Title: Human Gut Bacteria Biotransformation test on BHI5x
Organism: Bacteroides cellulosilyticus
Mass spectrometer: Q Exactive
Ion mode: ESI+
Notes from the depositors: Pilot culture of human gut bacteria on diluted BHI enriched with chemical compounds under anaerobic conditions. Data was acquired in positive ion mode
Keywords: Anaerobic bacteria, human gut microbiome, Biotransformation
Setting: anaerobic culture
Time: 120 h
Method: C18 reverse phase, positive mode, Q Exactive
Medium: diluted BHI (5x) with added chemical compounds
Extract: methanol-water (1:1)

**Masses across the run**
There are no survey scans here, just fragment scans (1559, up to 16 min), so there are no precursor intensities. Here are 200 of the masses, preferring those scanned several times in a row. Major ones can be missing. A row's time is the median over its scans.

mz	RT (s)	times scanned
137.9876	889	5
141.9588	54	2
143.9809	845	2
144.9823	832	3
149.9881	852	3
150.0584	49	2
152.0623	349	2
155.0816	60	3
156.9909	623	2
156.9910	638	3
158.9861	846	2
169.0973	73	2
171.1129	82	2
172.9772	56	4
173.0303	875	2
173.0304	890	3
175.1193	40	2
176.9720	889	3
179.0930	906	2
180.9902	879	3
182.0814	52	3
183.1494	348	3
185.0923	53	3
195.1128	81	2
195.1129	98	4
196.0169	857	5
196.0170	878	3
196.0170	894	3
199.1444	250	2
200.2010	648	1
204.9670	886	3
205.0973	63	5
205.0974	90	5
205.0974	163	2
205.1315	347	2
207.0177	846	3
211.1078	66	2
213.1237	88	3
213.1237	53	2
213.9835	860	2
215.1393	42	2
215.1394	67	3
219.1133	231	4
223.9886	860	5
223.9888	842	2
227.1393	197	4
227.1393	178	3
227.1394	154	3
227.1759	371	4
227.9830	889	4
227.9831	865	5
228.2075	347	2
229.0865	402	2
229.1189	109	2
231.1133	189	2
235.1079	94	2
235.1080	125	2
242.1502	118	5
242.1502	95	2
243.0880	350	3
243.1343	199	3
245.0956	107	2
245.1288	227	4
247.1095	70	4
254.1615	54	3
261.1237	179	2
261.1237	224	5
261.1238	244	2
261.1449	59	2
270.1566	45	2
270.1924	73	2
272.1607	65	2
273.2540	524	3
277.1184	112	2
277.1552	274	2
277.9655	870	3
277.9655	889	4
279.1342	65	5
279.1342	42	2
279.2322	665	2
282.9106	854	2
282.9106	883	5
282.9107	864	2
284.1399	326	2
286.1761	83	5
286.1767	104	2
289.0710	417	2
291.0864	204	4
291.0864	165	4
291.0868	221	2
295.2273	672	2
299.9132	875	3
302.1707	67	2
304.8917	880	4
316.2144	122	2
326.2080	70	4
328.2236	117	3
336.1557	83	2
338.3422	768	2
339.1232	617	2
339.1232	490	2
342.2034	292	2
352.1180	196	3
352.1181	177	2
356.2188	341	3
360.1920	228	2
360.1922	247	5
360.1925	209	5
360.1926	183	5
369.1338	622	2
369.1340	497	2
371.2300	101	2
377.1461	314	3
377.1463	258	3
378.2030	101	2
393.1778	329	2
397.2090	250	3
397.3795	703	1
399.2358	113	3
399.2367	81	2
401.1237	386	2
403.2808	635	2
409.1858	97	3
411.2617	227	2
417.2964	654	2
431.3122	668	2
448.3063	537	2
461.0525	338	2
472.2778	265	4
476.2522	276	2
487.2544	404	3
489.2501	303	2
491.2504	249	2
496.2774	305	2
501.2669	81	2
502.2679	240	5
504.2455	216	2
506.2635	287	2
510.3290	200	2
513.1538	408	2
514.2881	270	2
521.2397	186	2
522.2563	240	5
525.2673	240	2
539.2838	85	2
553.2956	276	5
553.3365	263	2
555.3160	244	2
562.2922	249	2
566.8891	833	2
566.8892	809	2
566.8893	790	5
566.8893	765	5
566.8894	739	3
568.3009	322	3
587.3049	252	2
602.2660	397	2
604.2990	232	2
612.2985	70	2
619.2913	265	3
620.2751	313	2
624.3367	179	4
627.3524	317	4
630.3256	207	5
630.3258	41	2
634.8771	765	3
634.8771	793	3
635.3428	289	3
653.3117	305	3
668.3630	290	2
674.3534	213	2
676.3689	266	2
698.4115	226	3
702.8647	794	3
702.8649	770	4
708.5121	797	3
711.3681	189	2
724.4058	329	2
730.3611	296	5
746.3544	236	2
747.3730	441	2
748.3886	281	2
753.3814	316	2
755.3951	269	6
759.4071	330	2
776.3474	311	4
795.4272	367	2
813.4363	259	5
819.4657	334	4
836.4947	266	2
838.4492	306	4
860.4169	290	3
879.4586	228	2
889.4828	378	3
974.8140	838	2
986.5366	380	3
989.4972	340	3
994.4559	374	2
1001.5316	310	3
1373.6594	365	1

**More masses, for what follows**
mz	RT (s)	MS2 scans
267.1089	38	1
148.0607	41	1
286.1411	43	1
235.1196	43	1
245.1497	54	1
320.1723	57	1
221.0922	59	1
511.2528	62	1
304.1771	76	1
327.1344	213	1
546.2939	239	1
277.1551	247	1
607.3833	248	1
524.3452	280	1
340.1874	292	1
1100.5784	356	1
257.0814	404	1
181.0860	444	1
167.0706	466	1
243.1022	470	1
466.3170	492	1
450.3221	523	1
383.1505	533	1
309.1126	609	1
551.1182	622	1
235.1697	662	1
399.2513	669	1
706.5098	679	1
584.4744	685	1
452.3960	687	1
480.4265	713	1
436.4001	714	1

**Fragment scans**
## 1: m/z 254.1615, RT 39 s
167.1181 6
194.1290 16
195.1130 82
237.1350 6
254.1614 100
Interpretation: Tentatively Verpacamide A, NC(N)=NCCCC1NC(=O)C2CCCN2C1=O or a related isomer (C11H19N5O2, [M+H]+). Likely class: Carboxylic acids and derivatives.
Peaks:
- 167.1181 = C9H15N2O+ loss of C2H5N3O
- 194.1290 = C10H16N3O+ loss of CH4N2O
- 195.1130 = C10H15N2O2+ loss of CH5N3
- 237.1350 = C11H17N4O2+ loss of NH3
- 254.1614 = precursor

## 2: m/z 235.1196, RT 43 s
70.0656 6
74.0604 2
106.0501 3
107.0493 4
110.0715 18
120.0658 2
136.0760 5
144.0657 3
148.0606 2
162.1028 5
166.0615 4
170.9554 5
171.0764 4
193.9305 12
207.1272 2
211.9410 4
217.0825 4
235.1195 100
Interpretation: [M+H]+ of C11H14N4O2, probably Cyclo(his-pro), O=C1C(Cc2cnc[nH]2)N=C(O)C2CCCN12.
Structure candidates for C11H14N4O2 [M+H]+, most likely first:
- 78% Cyclo(his-pro), O=C1C(Cc2cnc[nH]2)N=C(O)C2CCCN12
- 22% none of these
Peaks:
- 70.0656 = C4H8N+ pyrrolinium (proline/pyrrolidine immonium)
- 74.0604 = C3H8NO+
- 107.0493 = C7H7O+
- 110.0715 = C5H8N3+ histidine immonium
- 136.0760 = C8H10NO+ loss of C3H5N3O
- 162.1028 = C9H12N3+ loss of C2H3NO2
- 166.0615 = C7H8N3O2+ loss of C4H7N
- 235.1195 = precursor

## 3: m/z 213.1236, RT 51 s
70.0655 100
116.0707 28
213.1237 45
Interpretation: [M+H]+ of C10H16N2O3; probably Pro-Pro, O=C(O)C1CCCN1C(=O)C1CCCN1 or a near isomer.
Peaks:
- 70.0655 = C4H8N+
- 116.0707 = C5H10NO2+ loss of C5H7NO
- 213.1237 = precursor

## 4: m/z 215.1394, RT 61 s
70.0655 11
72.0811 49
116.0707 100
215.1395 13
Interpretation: C10H18N2O3, seen as [M+H]+. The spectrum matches Valylproline, CC(C)C(N)C(=O)N1CCCC1C(=O)O (MSI level 2).
Peaks:
- 70.0655 = C4H8N+ pyrrolinium (proline/pyrrolidine immonium)
- 72.0811 = C4H10N+ valine immonium
- 116.0707 = C5H10NO2+ loss of C5H9NO
- 215.1395 = precursor

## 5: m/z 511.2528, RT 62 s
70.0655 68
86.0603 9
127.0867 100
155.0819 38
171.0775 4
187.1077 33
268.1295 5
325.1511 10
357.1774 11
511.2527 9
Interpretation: Tentatively CC(NC(=O)C1CCCN1C(=O)CNC(=O)C1CC(O)CN1C(=O)C1CCCN1C(=O)CN)C(=O)O or a related isomer (C22H34N6O8, [M+H]+).
Peaks:
- 70.0655 = C4H8N+
- 86.0603 = C4H8NO+
- 127.0867 = C6H11N2O+
- 155.0819 = C7H11N2O2+
- 171.0775 = C7H11N2O3+
- 187.1077 = C8H15N2O3+
- 268.1295 = C12H18N3O4+
- 325.1511 = C14H21N4O5+
- 357.1774 = C15H25N4O6+
- 511.2527 = precursor

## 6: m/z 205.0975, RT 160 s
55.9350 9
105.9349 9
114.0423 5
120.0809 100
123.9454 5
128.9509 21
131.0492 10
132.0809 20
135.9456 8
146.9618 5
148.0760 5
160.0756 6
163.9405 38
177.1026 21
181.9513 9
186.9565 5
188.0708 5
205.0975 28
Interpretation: Tentatively O=C1CNC(=O)C(Cc2ccccc2)N1 or a related isomer (C11H12N2O2, [M+H]+).
Peaks:
- 120.0809 = C8H10N+ loss of C3H3NO2
- 131.0492 = C9H7O+ loss of C2H6N2O
- 132.0809 = C9H10N+ loss of C2H3NO2
- 148.0760 = C9H10NO+ loss of C2H3NO
- 160.0756 = C10H10NO+ loss of CH3NO
- 177.1026 = C10H13N2O+ loss of CO
- 188.0708 = C11H10NO2+ loss of NH3
- 205.0975 = precursor

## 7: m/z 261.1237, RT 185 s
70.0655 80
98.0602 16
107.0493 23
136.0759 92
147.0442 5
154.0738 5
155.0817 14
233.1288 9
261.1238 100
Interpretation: Level 2: cyclo(tyrosyl-prolyl) | C14H16N2O3 | [M+H]+ | O=C1C(Cc2ccc(O)cc2)N=C(O)C2CCCN12.
Peaks:
- 70.0655 = C4H8N+ pyrrolinium (proline/pyrrolidine immonium)
- 98.0602 = C5H8NO+
- 107.0493 = C7H7O+ hydroxybenzyl
- 136.0759 = C8H10NO+ tyrosine immonium
- 147.0442 = C9H7O2+
- 155.0817 = C7H11N2O2+
- 233.1288 = C13H17N2O2+ loss of CO
- 261.1238 = precursor

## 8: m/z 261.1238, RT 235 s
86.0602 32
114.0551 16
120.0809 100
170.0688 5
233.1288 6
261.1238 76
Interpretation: Level 3: C14H16N2O3 | [M+H]+ | cyclo(Phe-4-Hyp) or isomer | O=C1NC(Cc2ccccc2)C(=O)N2CC(O)CC12 Could also be cyclo(-L-Phe-D-6-Hyp) (O=C1C(Cc2ccccc2)NC(=O)C2(O)CCCN12).
Peaks:
- 114.0551 = C5H8NO2+
- 120.0809 = C8H10N+
- 233.1288 = C13H17N2O2+ loss of CO
- 261.1238 = precursor

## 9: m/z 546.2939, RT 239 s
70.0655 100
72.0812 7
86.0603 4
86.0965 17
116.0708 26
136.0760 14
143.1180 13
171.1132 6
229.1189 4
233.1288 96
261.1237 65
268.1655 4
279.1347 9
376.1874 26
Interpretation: Tentatively CC(N)C(=O)NC(C(=O)N1CCCC1C(=O)NC(Cc1ccc(O)cc1)C(=O)N1CCCC1C(=O)O)C(C)C or a related isomer (C27H39N5O7, [M+H]+).
Peaks:
- 70.0655 = C4H8N+
- 72.0812 = C4H10N+
- 86.0603 = C4H8NO+
- 86.0965 = C5H12N+
- 116.0708 = C5H10NO2+
- 136.0760 = C8H10NO+
- 143.1180 = C7H15N2O+
- 171.1132 = C8H15N2O2+
- 229.1189 = C10H17N2O4+
- 233.1288 = C13H17N2O2+
- 261.1237 = C14H17N2O3+
- 268.1655 = C13H22N3O3+
- 279.1347 = C14H19N2O4+
- 376.1874 = C19H26N3O5+

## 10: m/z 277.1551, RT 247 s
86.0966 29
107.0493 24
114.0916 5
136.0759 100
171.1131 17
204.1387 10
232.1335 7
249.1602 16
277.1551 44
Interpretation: Level 2: Cyclo(Tyr-Leu) | C15H20N2O3 | [M+H]+ | CC(C)CC1NC(=O)C(Cc2ccc(O)cc2)NC1=O Isomers are not excluded.
Peaks:
- 86.0966 = C5H12N+
- 107.0493 = C7H7O+
- 114.0916 = C6H12NO+
- 136.0759 = C8H10NO+
- 171.1131 = C8H15N2O2+
- 204.1387 = C13H18NO+ loss of C2H3NO2
- 232.1335 = C14H18NO2+ loss of CH3NO
- 249.1602 = C14H21N2O2+ loss of CO
- 277.1551 = precursor

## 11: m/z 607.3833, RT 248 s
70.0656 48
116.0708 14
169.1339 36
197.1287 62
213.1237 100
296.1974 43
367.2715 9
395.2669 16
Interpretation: Tentatively CC(C)C(NC(=O)C1CCCN1)C(=O)NC(C(=O)NC(C(=O)N1CCCC1C(=O)N1CCCC1C(=O)O)C(C)C)C(C)C or a related isomer (C30H50N6O7, [M+H]+).
Peaks:
- 70.0656 = C4H8N+
- 116.0708 = C5H10NO2+
- 169.1339 = C9H17N2O+
- 197.1287 = C10H17N2O2+
- 213.1237 = C10H17N2O3+
- 296.1974 = C15H26N3O3+
- 367.2715 = C19H35N4O3+

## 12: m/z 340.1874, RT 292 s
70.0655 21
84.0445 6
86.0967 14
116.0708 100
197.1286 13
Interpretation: Tentatively CCC(C)C(NC(=O)C1CCC(=O)N1)C(=O)N1CCCC1C(=O)O or a related isomer (C16H25N3O5, [M+H]+).
Peaks:
- 70.0655 = C4H8N+
- 84.0445 = C4H6NO+
- 86.0967 = C5H12N+
- 116.0708 = C5H10NO2+
- 197.1286 = C10H17N2O2+

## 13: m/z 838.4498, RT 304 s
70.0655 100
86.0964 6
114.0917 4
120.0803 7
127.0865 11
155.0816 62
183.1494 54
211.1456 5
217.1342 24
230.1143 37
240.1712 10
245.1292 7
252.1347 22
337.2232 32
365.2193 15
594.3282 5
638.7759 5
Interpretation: Tentatively CCC(C)C(NC(=O)C1CCCN1C(=O)CNC(=O)C1CCCN1C(=O)C(Cc1ccccc1)NC(=O)C1CCCN1)C(=O)N1CCCC1C(=O)NC(CC(N)=O)C(=O)O or a related isomer (C41H59N9O10, [M+H]+). Likely class: Peptidomimetics.
Structure candidates for C41H59N9O10 [M+H]+, most likely first:
- 42% CCC(C)C(NC(=O)C1CCCN1C(=O)CNC(=O)C1CCCN1C(=O)C(Cc1ccccc1)NC(=O)C1CCCN1)C(=O)N1CCCC1C(=O)NC(CC(N)=O)C(=O)O
- 3% CC(C)CC(NC(=O)C1CCCN1C(=O)CNC(=O)C1CCCN1C(=O)C(Cc1ccccc1)NC(=O)C1CCCN1)C(=O)N1CCCC1C(=O)NC(CC(N)=O)C(=O)O (in silico)
- 55% none of these
Peaks:
- 70.0655 = C4H8N+
- 86.0964 = C5H12N+
- 114.0917 = C6H12NO+
- 120.0803 = C8H10N+
- 127.0865 = C6H11N2O+
- 155.0816 = C7H11N2O2+
- 183.1494 = C10H19N2O+
- 217.1342 = C13H17N2O+
- 240.1712 = C12H22N3O2+
- 245.1292 = C14H17N2O2+
- 252.1347 = C12H18N3O3+

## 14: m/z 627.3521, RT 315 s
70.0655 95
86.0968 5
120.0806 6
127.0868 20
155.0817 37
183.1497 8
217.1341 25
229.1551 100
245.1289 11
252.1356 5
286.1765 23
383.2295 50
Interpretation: [M+H]+ of C32H46N6O7; probably Isoleucine, L-prolyl-phenylalanyl-prolylglycyl-prolyl-, CCC(C)C(NC(=O)C1CCCN1C(=O)CNC(=O)C1CCCN1C(=O)C(Cc1ccccc1)NC(=O)C1CCCN1)C(=O)O or a near isomer.
Peaks:
- 70.0655 = C4H8N+
- 86.0968 = C5H12N+
- 120.0806 = C8H10N+
- 127.0868 = C6H11N2O+
- 155.0817 = C7H11N2O2+
- 183.1497 = C10H19N2O+
- 217.1341 = C13H17N2O+
- 229.1551 = C11H21N2O3+
- 245.1289 = C14H17N2O2+
- 286.1765 = C13H24N3O4+
- 383.2295 = C18H31N4O5+

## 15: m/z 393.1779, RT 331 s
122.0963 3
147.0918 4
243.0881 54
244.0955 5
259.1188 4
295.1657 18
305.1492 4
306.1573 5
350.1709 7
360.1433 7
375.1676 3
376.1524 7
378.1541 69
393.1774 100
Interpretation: [M+H]+ of C18H24N4O6, probably Cc1cc2c(cc1C)N(CC(O)C(O)C(O)CO)c1[nH]c(=O)[nH]c(=O)c1N2C.
Structure candidates for C18H24N4O6 [M+H]+, most likely first:
- 72% Cc1cc2c(cc1C)N(CC(O)C(O)C(O)CO)c1[nH]c(=O)[nH]c(=O)c1N2C
- 28% none of these
Peaks:
- 122.0963 = C8H12N+
- 147.0918 = C9H11N2+
- 243.0881 = C12H11N4O2+
- 295.1657 = C15H23N2O4+ loss of C3H2N2O2
- 305.1492 = C16H21N2O4+ loss of C2H4N2O2
- 350.1709 = C17H24N3O5+ loss of HNCO
- 360.1433 = C17H20N4O5+•
- 375.1676 = C18H23N4O5+ loss of H2O
- 378.1541 = C17H22N4O6+•
- 393.1774 = precursor

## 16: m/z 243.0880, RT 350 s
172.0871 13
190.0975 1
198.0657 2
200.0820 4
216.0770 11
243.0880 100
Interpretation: Level 2: lumichrome | C12H10N4O2 | [M+H]+ | Cc1cc2nc3nc(O)nc(O)c3nc2cc1C.
Peaks:
- 172.0871 = C10H10N3+ loss of C2HNO2
- 198.0657 = C11H8N3O+ loss of CH3NO
- 200.0820 = C11H10N3O+ loss of HNCO
- 216.0770 = C11H10N3O2+ loss of HCN
- 243.0880 = precursor

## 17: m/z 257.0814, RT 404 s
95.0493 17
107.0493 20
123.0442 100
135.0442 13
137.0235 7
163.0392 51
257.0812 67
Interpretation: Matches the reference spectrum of Dihydrodaidzein. Formula C15H12O4, ion [M+H]+, structure O=C1c2ccc(O)cc2OCC1c1ccc(O)cc1.
Peaks:
- 95.0493 = C6H7O+
- 107.0493 = C7H7O+
- 123.0442 = C7H7O2+
- 135.0442 = C8H7O2+
- 137.0235 = C7H5O3+
- 163.0392 = C9H7O3+ loss of C6H6O
- 257.0812 = precursor

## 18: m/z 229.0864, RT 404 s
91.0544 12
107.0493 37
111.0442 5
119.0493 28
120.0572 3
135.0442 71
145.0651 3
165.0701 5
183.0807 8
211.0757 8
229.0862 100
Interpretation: [M+H]+ of C14H12O3, probably O=C1C=C(C=Cc2ccc(O)cc2)C=C(O)C1.
Structure candidates for C14H12O3 [M+H]+, most likely first:
- 75% O=C1C=C(C=Cc2ccc(O)cc2)C=C(O)C1
- 25% none of these
Peaks:
- 91.0544 = C7H7+ benzyl/tropylium
- 107.0493 = C7H7O+
- 111.0442 = C6H7O2+
- 119.0493 = C8H7O+
- 135.0442 = C8H7O2+ loss of C6H6O
- 145.0651 = C10H9O+ loss of C4H4O2
- 165.0701 = C13H9+ loss of CH2O2 + H2O
- 183.0807 = C13H11O+ loss of CH2O2
- 211.0757 = C14H11O2+ loss of H2O
- 229.0862 = precursor

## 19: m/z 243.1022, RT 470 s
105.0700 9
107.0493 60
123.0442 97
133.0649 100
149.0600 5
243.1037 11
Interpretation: C15H14O3, seen as [M+H]+. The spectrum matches Equol, Oc1ccc(C2COc3cc(O)ccc3C2)cc1 (MSI level 2).
Peaks:
- 105.0700 = C8H9+
- 107.0493 = C7H7O+ hydroxybenzyl
- 123.0442 = C7H7O2+
- 133.0649 = C9H9O+
- 149.0600 = C9H9O2+ loss of C6H6O
- 243.1037 = precursor

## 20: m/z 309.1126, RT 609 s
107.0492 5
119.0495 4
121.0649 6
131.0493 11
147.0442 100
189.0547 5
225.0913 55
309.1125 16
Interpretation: Bisdemethoxycurcumin, C19H16O4, [M+H]+, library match (level 2). SMILES O=C(C=Cc1ccc(O)cc1)CC(=O)C=Cc1ccc(O)cc1 Alternative with the same formula: 5-hydroxy-1,7-bis(4-hydroxyphenyl)hepta-1,4,6-trien-3-one (O=C(C=Cc1ccc(O)cc1)C=C(O)C=Cc1ccc(O)cc1).
Peaks:
- 107.0492 = C7H7O+
- 119.0495 = C8H7O+
- 121.0649 = C8H9O+
- 131.0493 = C9H7O+
- 147.0442 = C9H7O2+
- 189.0547 = C11H9O3+
- 225.0913 = C15H13O2+ loss of C4H4O2
- 309.1125 = precursor

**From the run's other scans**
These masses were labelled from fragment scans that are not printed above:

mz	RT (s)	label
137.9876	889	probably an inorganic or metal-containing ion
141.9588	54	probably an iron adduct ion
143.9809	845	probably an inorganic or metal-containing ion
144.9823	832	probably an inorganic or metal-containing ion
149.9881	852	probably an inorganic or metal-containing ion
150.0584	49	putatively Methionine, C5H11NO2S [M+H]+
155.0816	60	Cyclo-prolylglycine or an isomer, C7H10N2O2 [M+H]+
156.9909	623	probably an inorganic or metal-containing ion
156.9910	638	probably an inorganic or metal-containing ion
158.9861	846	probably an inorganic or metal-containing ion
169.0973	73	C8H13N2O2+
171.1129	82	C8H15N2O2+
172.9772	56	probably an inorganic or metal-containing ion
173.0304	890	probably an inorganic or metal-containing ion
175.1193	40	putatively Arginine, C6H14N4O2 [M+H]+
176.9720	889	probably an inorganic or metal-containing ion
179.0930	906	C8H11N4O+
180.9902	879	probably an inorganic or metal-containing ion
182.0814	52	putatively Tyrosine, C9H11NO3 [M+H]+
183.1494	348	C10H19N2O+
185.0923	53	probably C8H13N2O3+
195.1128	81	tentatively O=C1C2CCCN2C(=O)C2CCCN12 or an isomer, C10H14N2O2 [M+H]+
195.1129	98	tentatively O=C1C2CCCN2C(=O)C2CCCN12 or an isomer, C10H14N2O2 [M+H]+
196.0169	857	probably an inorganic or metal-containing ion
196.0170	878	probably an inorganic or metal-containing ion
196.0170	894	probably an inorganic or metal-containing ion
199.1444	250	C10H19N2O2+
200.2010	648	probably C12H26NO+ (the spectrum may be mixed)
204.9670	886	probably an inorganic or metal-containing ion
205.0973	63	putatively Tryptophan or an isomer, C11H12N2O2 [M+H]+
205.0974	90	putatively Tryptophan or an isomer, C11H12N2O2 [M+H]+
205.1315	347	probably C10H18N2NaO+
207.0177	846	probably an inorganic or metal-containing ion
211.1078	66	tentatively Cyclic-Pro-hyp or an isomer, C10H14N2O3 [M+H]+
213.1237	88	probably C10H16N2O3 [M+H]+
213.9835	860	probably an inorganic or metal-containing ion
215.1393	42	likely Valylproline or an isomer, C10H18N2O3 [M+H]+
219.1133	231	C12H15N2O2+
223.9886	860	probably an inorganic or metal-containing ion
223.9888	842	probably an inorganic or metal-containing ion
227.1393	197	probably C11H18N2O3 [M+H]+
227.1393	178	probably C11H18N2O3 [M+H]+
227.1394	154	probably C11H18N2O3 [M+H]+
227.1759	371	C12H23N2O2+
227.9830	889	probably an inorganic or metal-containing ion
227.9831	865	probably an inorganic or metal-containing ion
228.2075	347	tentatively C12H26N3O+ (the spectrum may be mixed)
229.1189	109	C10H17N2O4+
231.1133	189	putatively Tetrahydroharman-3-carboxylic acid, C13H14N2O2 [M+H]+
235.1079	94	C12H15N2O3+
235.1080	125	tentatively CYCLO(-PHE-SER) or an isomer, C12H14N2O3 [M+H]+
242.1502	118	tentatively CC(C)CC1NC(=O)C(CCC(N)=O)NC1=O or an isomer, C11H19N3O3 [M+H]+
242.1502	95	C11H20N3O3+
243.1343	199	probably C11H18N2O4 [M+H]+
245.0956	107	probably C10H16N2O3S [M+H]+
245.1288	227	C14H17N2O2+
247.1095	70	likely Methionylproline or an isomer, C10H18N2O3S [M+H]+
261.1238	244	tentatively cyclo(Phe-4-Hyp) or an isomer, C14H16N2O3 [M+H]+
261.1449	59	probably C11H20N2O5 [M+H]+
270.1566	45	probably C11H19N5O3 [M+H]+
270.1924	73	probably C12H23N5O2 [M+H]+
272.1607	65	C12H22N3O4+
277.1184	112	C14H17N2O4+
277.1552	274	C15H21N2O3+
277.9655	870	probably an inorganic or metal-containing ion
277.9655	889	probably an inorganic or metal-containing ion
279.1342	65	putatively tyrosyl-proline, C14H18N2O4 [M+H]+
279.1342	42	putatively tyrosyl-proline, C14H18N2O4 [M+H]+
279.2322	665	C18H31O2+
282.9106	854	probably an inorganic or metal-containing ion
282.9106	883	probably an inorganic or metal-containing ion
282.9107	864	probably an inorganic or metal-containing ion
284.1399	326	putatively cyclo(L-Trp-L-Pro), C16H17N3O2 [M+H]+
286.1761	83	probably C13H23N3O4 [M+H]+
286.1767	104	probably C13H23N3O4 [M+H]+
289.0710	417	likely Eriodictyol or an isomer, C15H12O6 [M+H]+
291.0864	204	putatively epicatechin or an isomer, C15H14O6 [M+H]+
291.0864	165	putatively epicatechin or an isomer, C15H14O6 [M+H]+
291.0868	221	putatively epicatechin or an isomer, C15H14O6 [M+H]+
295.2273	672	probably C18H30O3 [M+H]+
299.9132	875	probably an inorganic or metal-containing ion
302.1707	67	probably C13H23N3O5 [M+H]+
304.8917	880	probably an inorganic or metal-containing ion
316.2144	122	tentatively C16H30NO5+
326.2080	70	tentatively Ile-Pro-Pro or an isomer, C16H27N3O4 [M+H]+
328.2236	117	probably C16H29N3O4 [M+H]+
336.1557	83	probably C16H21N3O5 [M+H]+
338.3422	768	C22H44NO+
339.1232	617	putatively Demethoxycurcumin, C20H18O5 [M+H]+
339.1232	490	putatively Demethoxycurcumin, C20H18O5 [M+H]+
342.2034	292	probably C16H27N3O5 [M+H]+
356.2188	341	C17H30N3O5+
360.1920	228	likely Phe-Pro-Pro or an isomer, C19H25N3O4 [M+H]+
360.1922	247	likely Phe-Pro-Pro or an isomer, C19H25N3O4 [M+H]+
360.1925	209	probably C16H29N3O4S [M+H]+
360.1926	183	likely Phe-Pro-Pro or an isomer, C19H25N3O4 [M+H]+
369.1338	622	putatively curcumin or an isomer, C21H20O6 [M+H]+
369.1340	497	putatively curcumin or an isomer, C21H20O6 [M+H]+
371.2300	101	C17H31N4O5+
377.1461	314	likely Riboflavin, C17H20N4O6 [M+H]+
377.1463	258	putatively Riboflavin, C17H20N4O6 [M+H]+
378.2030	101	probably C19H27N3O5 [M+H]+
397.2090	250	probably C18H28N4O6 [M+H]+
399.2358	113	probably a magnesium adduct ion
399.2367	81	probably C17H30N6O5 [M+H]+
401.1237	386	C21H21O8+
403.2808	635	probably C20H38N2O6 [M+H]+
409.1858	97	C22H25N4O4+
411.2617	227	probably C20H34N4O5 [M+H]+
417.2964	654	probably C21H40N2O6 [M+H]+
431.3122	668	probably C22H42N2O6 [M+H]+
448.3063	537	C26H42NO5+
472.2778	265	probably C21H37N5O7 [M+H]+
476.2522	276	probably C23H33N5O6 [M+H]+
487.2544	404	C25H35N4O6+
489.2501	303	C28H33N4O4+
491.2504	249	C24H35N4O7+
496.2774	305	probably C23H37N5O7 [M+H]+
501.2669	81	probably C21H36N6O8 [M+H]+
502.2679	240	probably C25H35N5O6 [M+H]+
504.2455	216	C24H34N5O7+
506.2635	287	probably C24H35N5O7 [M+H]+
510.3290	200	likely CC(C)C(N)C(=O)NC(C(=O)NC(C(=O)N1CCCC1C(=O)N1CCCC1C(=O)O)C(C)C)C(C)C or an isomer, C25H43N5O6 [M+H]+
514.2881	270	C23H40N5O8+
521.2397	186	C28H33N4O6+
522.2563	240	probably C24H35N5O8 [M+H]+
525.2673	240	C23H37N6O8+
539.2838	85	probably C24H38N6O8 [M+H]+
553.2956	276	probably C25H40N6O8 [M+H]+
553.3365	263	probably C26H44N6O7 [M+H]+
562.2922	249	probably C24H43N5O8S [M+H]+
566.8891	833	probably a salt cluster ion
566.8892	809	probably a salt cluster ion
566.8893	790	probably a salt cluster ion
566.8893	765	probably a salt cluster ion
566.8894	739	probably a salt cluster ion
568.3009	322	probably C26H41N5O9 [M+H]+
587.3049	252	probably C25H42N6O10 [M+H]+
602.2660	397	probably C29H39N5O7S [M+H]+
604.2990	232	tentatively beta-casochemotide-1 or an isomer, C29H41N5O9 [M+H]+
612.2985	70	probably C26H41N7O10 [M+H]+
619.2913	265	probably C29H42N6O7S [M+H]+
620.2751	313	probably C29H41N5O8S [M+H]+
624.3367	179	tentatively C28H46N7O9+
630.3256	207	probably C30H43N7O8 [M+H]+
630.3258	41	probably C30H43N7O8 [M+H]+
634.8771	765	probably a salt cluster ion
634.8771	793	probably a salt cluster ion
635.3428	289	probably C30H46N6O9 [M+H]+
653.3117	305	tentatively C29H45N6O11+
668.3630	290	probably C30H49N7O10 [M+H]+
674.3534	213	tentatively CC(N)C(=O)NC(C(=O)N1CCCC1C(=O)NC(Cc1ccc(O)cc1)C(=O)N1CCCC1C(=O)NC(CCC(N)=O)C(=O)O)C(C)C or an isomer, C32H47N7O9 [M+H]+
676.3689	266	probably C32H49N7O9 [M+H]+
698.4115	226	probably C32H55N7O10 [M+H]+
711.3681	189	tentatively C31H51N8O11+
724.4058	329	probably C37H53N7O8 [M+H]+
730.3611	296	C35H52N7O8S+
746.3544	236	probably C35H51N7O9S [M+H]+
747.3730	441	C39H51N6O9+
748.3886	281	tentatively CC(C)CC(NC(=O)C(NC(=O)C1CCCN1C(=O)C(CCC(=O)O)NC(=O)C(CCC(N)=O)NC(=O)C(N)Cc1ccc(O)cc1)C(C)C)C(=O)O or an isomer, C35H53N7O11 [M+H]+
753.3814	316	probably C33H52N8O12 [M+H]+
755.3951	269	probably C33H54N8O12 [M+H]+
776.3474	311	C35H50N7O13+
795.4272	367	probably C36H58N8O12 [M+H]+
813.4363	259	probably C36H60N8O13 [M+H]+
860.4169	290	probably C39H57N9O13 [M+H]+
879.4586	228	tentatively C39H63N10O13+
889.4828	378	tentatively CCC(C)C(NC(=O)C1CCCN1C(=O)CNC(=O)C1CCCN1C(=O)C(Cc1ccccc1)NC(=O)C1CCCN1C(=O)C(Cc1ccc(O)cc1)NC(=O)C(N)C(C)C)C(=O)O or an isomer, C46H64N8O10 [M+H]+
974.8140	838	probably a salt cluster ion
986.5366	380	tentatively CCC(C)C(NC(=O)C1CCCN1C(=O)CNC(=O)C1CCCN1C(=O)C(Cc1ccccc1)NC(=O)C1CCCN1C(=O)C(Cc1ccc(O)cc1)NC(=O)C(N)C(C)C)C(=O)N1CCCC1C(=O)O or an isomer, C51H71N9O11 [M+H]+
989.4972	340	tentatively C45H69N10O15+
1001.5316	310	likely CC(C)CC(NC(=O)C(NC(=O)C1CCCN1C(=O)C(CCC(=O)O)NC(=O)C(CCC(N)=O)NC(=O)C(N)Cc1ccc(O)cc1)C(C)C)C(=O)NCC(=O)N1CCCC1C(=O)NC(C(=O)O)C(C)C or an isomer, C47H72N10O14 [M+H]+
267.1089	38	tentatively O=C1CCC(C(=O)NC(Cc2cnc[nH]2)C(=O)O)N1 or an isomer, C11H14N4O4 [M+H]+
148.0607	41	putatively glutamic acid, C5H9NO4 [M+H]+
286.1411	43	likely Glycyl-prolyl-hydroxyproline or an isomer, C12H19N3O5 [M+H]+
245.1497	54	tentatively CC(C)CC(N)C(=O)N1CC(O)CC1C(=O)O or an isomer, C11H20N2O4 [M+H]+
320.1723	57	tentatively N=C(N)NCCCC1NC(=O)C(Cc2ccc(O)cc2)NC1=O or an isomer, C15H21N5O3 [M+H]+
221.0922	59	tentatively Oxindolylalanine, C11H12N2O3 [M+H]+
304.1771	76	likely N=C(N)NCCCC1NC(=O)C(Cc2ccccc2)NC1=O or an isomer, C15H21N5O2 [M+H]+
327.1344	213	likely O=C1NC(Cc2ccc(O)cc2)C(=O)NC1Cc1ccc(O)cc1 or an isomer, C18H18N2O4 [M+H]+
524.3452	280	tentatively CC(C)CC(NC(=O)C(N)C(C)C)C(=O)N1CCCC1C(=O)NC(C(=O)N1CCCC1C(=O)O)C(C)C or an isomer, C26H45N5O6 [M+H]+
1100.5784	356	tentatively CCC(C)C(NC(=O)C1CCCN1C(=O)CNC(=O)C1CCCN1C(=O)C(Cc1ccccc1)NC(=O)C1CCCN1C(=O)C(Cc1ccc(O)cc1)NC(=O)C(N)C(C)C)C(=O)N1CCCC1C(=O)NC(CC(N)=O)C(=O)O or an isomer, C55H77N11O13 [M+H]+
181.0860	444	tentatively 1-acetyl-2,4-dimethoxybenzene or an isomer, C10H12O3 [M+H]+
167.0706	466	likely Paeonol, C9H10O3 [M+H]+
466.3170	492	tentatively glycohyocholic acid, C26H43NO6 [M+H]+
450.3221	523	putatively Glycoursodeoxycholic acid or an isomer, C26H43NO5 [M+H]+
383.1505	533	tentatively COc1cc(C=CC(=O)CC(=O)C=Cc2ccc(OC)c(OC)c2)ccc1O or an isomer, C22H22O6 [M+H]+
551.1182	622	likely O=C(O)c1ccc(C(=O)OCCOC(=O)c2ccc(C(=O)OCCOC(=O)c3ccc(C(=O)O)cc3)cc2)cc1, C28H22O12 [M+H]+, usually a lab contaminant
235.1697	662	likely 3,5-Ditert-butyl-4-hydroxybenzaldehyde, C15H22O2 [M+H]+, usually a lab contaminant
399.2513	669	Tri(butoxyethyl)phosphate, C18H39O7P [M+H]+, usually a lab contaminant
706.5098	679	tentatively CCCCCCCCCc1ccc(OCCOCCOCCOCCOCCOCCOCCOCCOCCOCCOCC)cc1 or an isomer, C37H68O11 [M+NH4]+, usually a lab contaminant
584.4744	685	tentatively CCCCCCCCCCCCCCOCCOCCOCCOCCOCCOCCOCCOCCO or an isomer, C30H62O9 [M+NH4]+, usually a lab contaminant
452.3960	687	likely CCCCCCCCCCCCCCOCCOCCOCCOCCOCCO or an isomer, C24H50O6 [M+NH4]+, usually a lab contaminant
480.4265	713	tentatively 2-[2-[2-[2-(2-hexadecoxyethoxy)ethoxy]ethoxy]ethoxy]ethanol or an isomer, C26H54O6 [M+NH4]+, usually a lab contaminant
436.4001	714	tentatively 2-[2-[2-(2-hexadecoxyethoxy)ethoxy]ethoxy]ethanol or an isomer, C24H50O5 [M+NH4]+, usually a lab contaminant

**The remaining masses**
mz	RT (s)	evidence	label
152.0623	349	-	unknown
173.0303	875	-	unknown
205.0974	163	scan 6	tentatively O=C1CNC(=O)C(Cc2ccccc2)N1 or an isomer, C11H12N2O2 [M+H]+
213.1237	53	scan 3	likely Pro-Pro or an isomer, C10H16N2O3 [M+H]+
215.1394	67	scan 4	putatively Valylproline, C10H18N2O3 [M+H]+
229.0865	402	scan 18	likely O=C1C=C(C=Cc2ccc(O)cc2)C=C(O)C1, C14H12O3 [M+H]+
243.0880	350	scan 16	putatively lumichrome, C12H10N4O2 [M+H]+
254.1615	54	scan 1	tentatively Verpacamide A or an isomer, C11H19N5O2 [M+H]+
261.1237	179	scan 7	putatively cyclo(tyrosyl-prolyl), C14H16N2O3 [M+H]+
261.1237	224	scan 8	tentatively cyclo(Phe-4-Hyp) or an isomer, C14H16N2O3 [M+H]+
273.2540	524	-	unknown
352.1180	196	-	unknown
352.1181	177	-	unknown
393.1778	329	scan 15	likely Cc1cc2c(cc1C)N(CC(O)C(O)C(O)CO)c1[nH]c(=O)[nH]c(=O)c1N2C, C18H24N4O6 [M+H]+
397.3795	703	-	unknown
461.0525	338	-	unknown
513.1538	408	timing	probably [2M+H]+ of the molecule that gives 257.0814 (putatively Dihydrodaidzein)
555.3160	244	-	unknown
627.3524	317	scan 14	likely Isoleucine, L-prolyl-phenylalanyl-prolylglycyl-prolyl- or an isomer, C32H46N6O7 [M+H]+
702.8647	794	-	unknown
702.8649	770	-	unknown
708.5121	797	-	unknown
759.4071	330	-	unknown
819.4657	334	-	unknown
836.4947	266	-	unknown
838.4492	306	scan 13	tentatively CCC(C)C(NC(=O)C1CCCN1C(=O)CNC(=O)C1CCCN1C(=O)C(Cc1ccccc1)NC(=O)C1CCCN1)C(=O)N1CCCC1C(=O)NC(CC(N)=O)C(=O)O or an isomer, C41H59N9O10 [M+H]+
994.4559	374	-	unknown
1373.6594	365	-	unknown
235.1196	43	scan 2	likely Cyclo(his-pro), C11H14N4O2 [M+H]+
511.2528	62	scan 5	tentatively CC(NC(=O)C1CCCN1C(=O)CNC(=O)C1CC(O)CN1C(=O)C1CCCN1C(=O)CN)C(=O)O or an isomer, C22H34N6O8 [M+H]+
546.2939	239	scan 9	tentatively CC(N)C(=O)NC(C(=O)N1CCCC1C(=O)NC(Cc1ccc(O)cc1)C(=O)N1CCCC1C(=O)O)C(C)C or an isomer, C27H39N5O7 [M+H]+
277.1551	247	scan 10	putatively Cyclo(Tyr-Leu) or an isomer, C15H20N2O3 [M+H]+
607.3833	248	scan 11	tentatively CC(C)C(NC(=O)C1CCCN1)C(=O)NC(C(=O)NC(C(=O)N1CCCC1C(=O)N1CCCC1C(=O)O)C(C)C)C(C)C or an isomer, C30H50N6O7 [M+H]+
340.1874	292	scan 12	tentatively CCC(C)C(NC(=O)C1CCC(=O)N1)C(=O)N1CCCC1C(=O)O or an isomer, C16H25N3O5 [M+H]+
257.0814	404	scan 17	putatively Dihydrodaidzein, C15H12O4 [M+H]+
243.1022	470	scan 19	putatively Equol, C15H14O3 [M+H]+
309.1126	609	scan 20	putatively Bisdemethoxycurcumin or an isomer, C19H16O4 [M+H]+

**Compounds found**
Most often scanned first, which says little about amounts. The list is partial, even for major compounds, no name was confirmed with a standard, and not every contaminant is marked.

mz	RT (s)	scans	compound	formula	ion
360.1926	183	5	likely Phe-Pro-Pro or an isomer	C19H25N3O4	[M+H]+
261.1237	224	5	tentatively cyclo(Phe-4-Hyp) or an isomer	C14H16N2O3	[M+H]+
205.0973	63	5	putatively Tryptophan or an isomer	C11H12N2O2	[M+H]+
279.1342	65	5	putatively tyrosyl-proline	C14H18N2O4	[M+H]+
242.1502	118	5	tentatively CC(C)CC1NC(=O)C(CCC(N)=O)NC1=O or an isomer	C11H19N3O3	[M+H]+
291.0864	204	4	putatively epicatechin or an isomer	C15H14O6	[M+H]+
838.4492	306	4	tentatively CCC(C)C(NC(=O)C1CCCN1C(=O)CNC(=O)C1CCCN1C(=O)C(Cc1ccccc1)NC(=O)C1CCCN1)C(=O)N1CCCC1C(=O)NC(CC(N)=O)C(=O)O or an isomer	C41H59N9O10	[M+H]+
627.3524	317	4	likely Isoleucine, L-prolyl-phenylalanyl-prolylglycyl-prolyl- or an isomer	C32H46N6O7	[M+H]+
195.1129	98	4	tentatively O=C1C2CCCN2C(=O)C2CCCN12 or an isomer	C10H14N2O2	[M+H]+
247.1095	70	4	likely Methionylproline or an isomer	C10H18N2O3S	[M+H]+
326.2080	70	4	tentatively Ile-Pro-Pro or an isomer	C16H27N3O4	[M+H]+
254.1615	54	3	tentatively Verpacamide A or an isomer	C11H19N5O2	[M+H]+
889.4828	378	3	tentatively CCC(C)C(NC(=O)C1CCCN1C(=O)CNC(=O)C1CCCN1C(=O)C(Cc1ccccc1)NC(=O)C1CCCN1C(=O)C(Cc1ccc(O)cc1)NC(=O)C(N)C(C)C)C(=O)O or an isomer	C46H64N8O10	[M+H]+
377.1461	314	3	likely Riboflavin	C17H20N4O6	[M+H]+
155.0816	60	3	Cyclo-prolylglycine or an isomer	C7H10N2O2	[M+H]+
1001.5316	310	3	likely CC(C)CC(NC(=O)C(NC(=O)C1CCCN1C(=O)C(CCC(=O)O)NC(=O)C(CCC(N)=O)NC(=O)C(N)Cc1ccc(O)cc1)C(C)C)C(=O)NCC(=O)N1CCCC1C(=O)NC(C(=O)O)C(C)C or an isomer	C47H72N10O14	[M+H]+
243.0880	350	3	putatively lumichrome	C12H10N4O2	[M+H]+
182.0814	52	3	putatively Tyrosine	C9H11NO3	[M+H]+
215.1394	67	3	putatively Valylproline	C10H18N2O3	[M+H]+
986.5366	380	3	tentatively CCC(C)C(NC(=O)C1CCCN1C(=O)CNC(=O)C1CCCN1C(=O)C(Cc1ccccc1)NC(=O)C1CCCN1C(=O)C(Cc1ccc(O)cc1)NC(=O)C(N)C(C)C)C(=O)N1CCCC1C(=O)O or an isomer	C51H71N9O11	[M+H]+
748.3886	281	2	tentatively CC(C)CC(NC(=O)C(NC(=O)C1CCCN1C(=O)C(CCC(=O)O)NC(=O)C(CCC(N)=O)NC(=O)C(N)Cc1ccc(O)cc1)C(C)C)C(=O)O or an isomer	C35H53N7O11	[M+H]+
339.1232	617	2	putatively Demethoxycurcumin	C20H18O5	[M+H]+
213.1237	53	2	likely Pro-Pro or an isomer	C10H16N2O3	[M+H]+
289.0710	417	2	likely Eriodictyol or an isomer	C15H12O6	[M+H]+
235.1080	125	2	tentatively CYCLO(-PHE-SER) or an isomer	C12H14N2O3	[M+H]+
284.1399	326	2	putatively cyclo(L-Trp-L-Pro)	C16H17N3O2	[M+H]+
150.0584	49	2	putatively Methionine	C5H11NO2S	[M+H]+
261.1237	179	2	putatively cyclo(tyrosyl-prolyl)	C14H16N2O3	[M+H]+
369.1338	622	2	putatively curcumin or an isomer	C21H20O6	[M+H]+
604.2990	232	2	tentatively beta-casochemotide-1 or an isomer	C29H41N5O9	[M+H]+
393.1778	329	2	likely Cc1cc2c(cc1C)N(CC(O)C(O)C(O)CO)c1[nH]c(=O)[nH]c(=O)c1N2C	C18H24N4O6	[M+H]+
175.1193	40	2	putatively Arginine	C6H14N4O2	[M+H]+
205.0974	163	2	tentatively O=C1CNC(=O)C(Cc2ccccc2)N1 or an isomer	C11H12N2O2	[M+H]+
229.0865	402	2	likely O=C1C=C(C=Cc2ccc(O)cc2)C=C(O)C1	C14H12O3	[M+H]+
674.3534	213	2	tentatively CC(N)C(=O)NC(C(=O)N1CCCC1C(=O)NC(Cc1ccc(O)cc1)C(=O)N1CCCC1C(=O)NC(CCC(N)=O)C(=O)O)C(C)C or an isomer	C32H47N7O9	[M+H]+
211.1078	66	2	tentatively Cyclic-Pro-hyp or an isomer	C10H14N2O3	[M+H]+
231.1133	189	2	putatively Tetrahydroharman-3-carboxylic acid	C13H14N2O2	[M+H]+
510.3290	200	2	likely CC(C)C(N)C(=O)NC(C(=O)NC(C(=O)N1CCCC1C(=O)N1CCCC1C(=O)O)C(C)C)C(C)C or an isomer	C25H43N5O6	[M+H]+
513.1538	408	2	putatively Dihydrodaidzein	C15H12O4	probably [2M+H]+
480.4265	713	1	tentatively 2-[2-[2-[2-(2-hexadecoxyethoxy)ethoxy]ethoxy]ethoxy]ethanol or an isomer, usually a lab contaminant	C26H54O6	[M+NH4]+
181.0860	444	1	tentatively 1-acetyl-2,4-dimethoxybenzene or an isomer	C10H12O3	[M+H]+
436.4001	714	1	tentatively 2-[2-[2-(2-hexadecoxyethoxy)ethoxy]ethoxy]ethanol or an isomer, usually a lab contaminant	C24H50O5	[M+NH4]+
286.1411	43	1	likely Glycyl-prolyl-hydroxyproline or an isomer	C12H19N3O5	[M+H]+
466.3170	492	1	tentatively glycohyocholic acid	C26H43NO6	[M+H]+
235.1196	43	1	likely Cyclo(his-pro)	C11H14N4O2	[M+H]+
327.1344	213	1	likely O=C1NC(Cc2ccc(O)cc2)C(=O)NC1Cc1ccc(O)cc1 or an isomer	C18H18N2O4	[M+H]+
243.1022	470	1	putatively Equol	C15H14O3	[M+H]+
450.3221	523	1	putatively Glycoursodeoxycholic acid or an isomer	C26H43NO5	[M+H]+
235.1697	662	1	likely 3,5-Ditert-butyl-4-hydroxybenzaldehyde, usually a lab contaminant	C15H22O2	[M+H]+
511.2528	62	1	tentatively CC(NC(=O)C1CCCN1C(=O)CNC(=O)C1CC(O)CN1C(=O)C1CCCN1C(=O)CN)C(=O)O or an isomer	C22H34N6O8	[M+H]+
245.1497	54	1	tentatively CC(C)CC(N)C(=O)N1CC(O)CC1C(=O)O or an isomer	C11H20N2O4	[M+H]+
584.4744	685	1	tentatively CCCCCCCCCCCCCCOCCOCCOCCOCCOCCOCCOCCOCCO or an isomer, usually a lab contaminant	C30H62O9	[M+NH4]+
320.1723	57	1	tentatively N=C(N)NCCCC1NC(=O)C(Cc2ccc(O)cc2)NC1=O or an isomer	C15H21N5O3	[M+H]+
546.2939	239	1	tentatively CC(N)C(=O)NC(C(=O)N1CCCC1C(=O)NC(Cc1ccc(O)cc1)C(=O)N1CCCC1C(=O)O)C(C)C or an isomer	C27H39N5O7	[M+H]+
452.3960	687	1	likely CCCCCCCCCCCCCCOCCOCCOCCOCCOCCO or an isomer, usually a lab contaminant	C24H50O6	[M+NH4]+
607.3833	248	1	tentatively CC(C)C(NC(=O)C1CCCN1)C(=O)NC(C(=O)NC(C(=O)N1CCCC1C(=O)N1CCCC1C(=O)O)C(C)C)C(C)C or an isomer	C30H50N6O7	[M+H]+
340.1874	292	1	tentatively CCC(C)C(NC(=O)C1CCC(=O)N1)C(=O)N1CCCC1C(=O)O or an isomer	C16H25N3O5	[M+H]+
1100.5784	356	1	tentatively CCC(C)C(NC(=O)C1CCCN1C(=O)CNC(=O)C1CCCN1C(=O)C(Cc1ccccc1)NC(=O)C1CCCN1C(=O)C(Cc1ccc(O)cc1)NC(=O)C(N)C(C)C)C(=O)N1CCCC1C(=O)NC(CC(N)=O)C(=O)O or an isomer	C55H77N11O13	[M+H]+
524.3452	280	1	tentatively CC(C)CC(NC(=O)C(N)C(C)C)C(=O)N1CCCC1C(=O)NC(C(=O)N1CCCC1C(=O)O)C(C)C or an isomer	C26H45N5O6	[M+H]+
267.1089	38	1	tentatively O=C1CCC(C(=O)NC(Cc2cnc[nH]2)C(=O)O)N1 or an isomer	C11H14N4O4	[M+H]+
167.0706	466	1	likely Paeonol	C9H10O3	[M+H]+
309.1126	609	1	putatively Bisdemethoxycurcumin or an isomer	C19H16O4	[M+H]+
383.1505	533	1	tentatively COc1cc(C=CC(=O)CC(=O)C=Cc2ccc(OC)c(OC)c2)ccc1O or an isomer	C22H22O6	[M+H]+
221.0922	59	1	tentatively Oxindolylalanine	C11H12N2O3	[M+H]+
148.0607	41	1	putatively glutamic acid	C5H9NO4	[M+H]+
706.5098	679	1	tentatively CCCCCCCCCc1ccc(OCCOCCOCCOCCOCCOCCOCCOCCOCCOCCOCC)cc1 or an isomer, usually a lab contaminant	C37H68O11	[M+NH4]+
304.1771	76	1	likely N=C(N)NCCCC1NC(=O)C(Cc2ccccc2)NC1=O or an isomer	C15H21N5O2	[M+H]+
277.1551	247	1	putatively Cyclo(Tyr-Leu) or an isomer	C15H20N2O3	[M+H]+
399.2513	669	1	Tri(butoxyethyl)phosphate, usually a lab contaminant	C18H39O7P	[M+H]+
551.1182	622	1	likely O=C(O)c1ccc(C(=O)OCCOC(=O)c2ccc(C(=O)OCCOC(=O)c3ccc(C(=O)O)cc3)cc2)cc1, usually a lab contaminant	C28H22O12	[M+H]+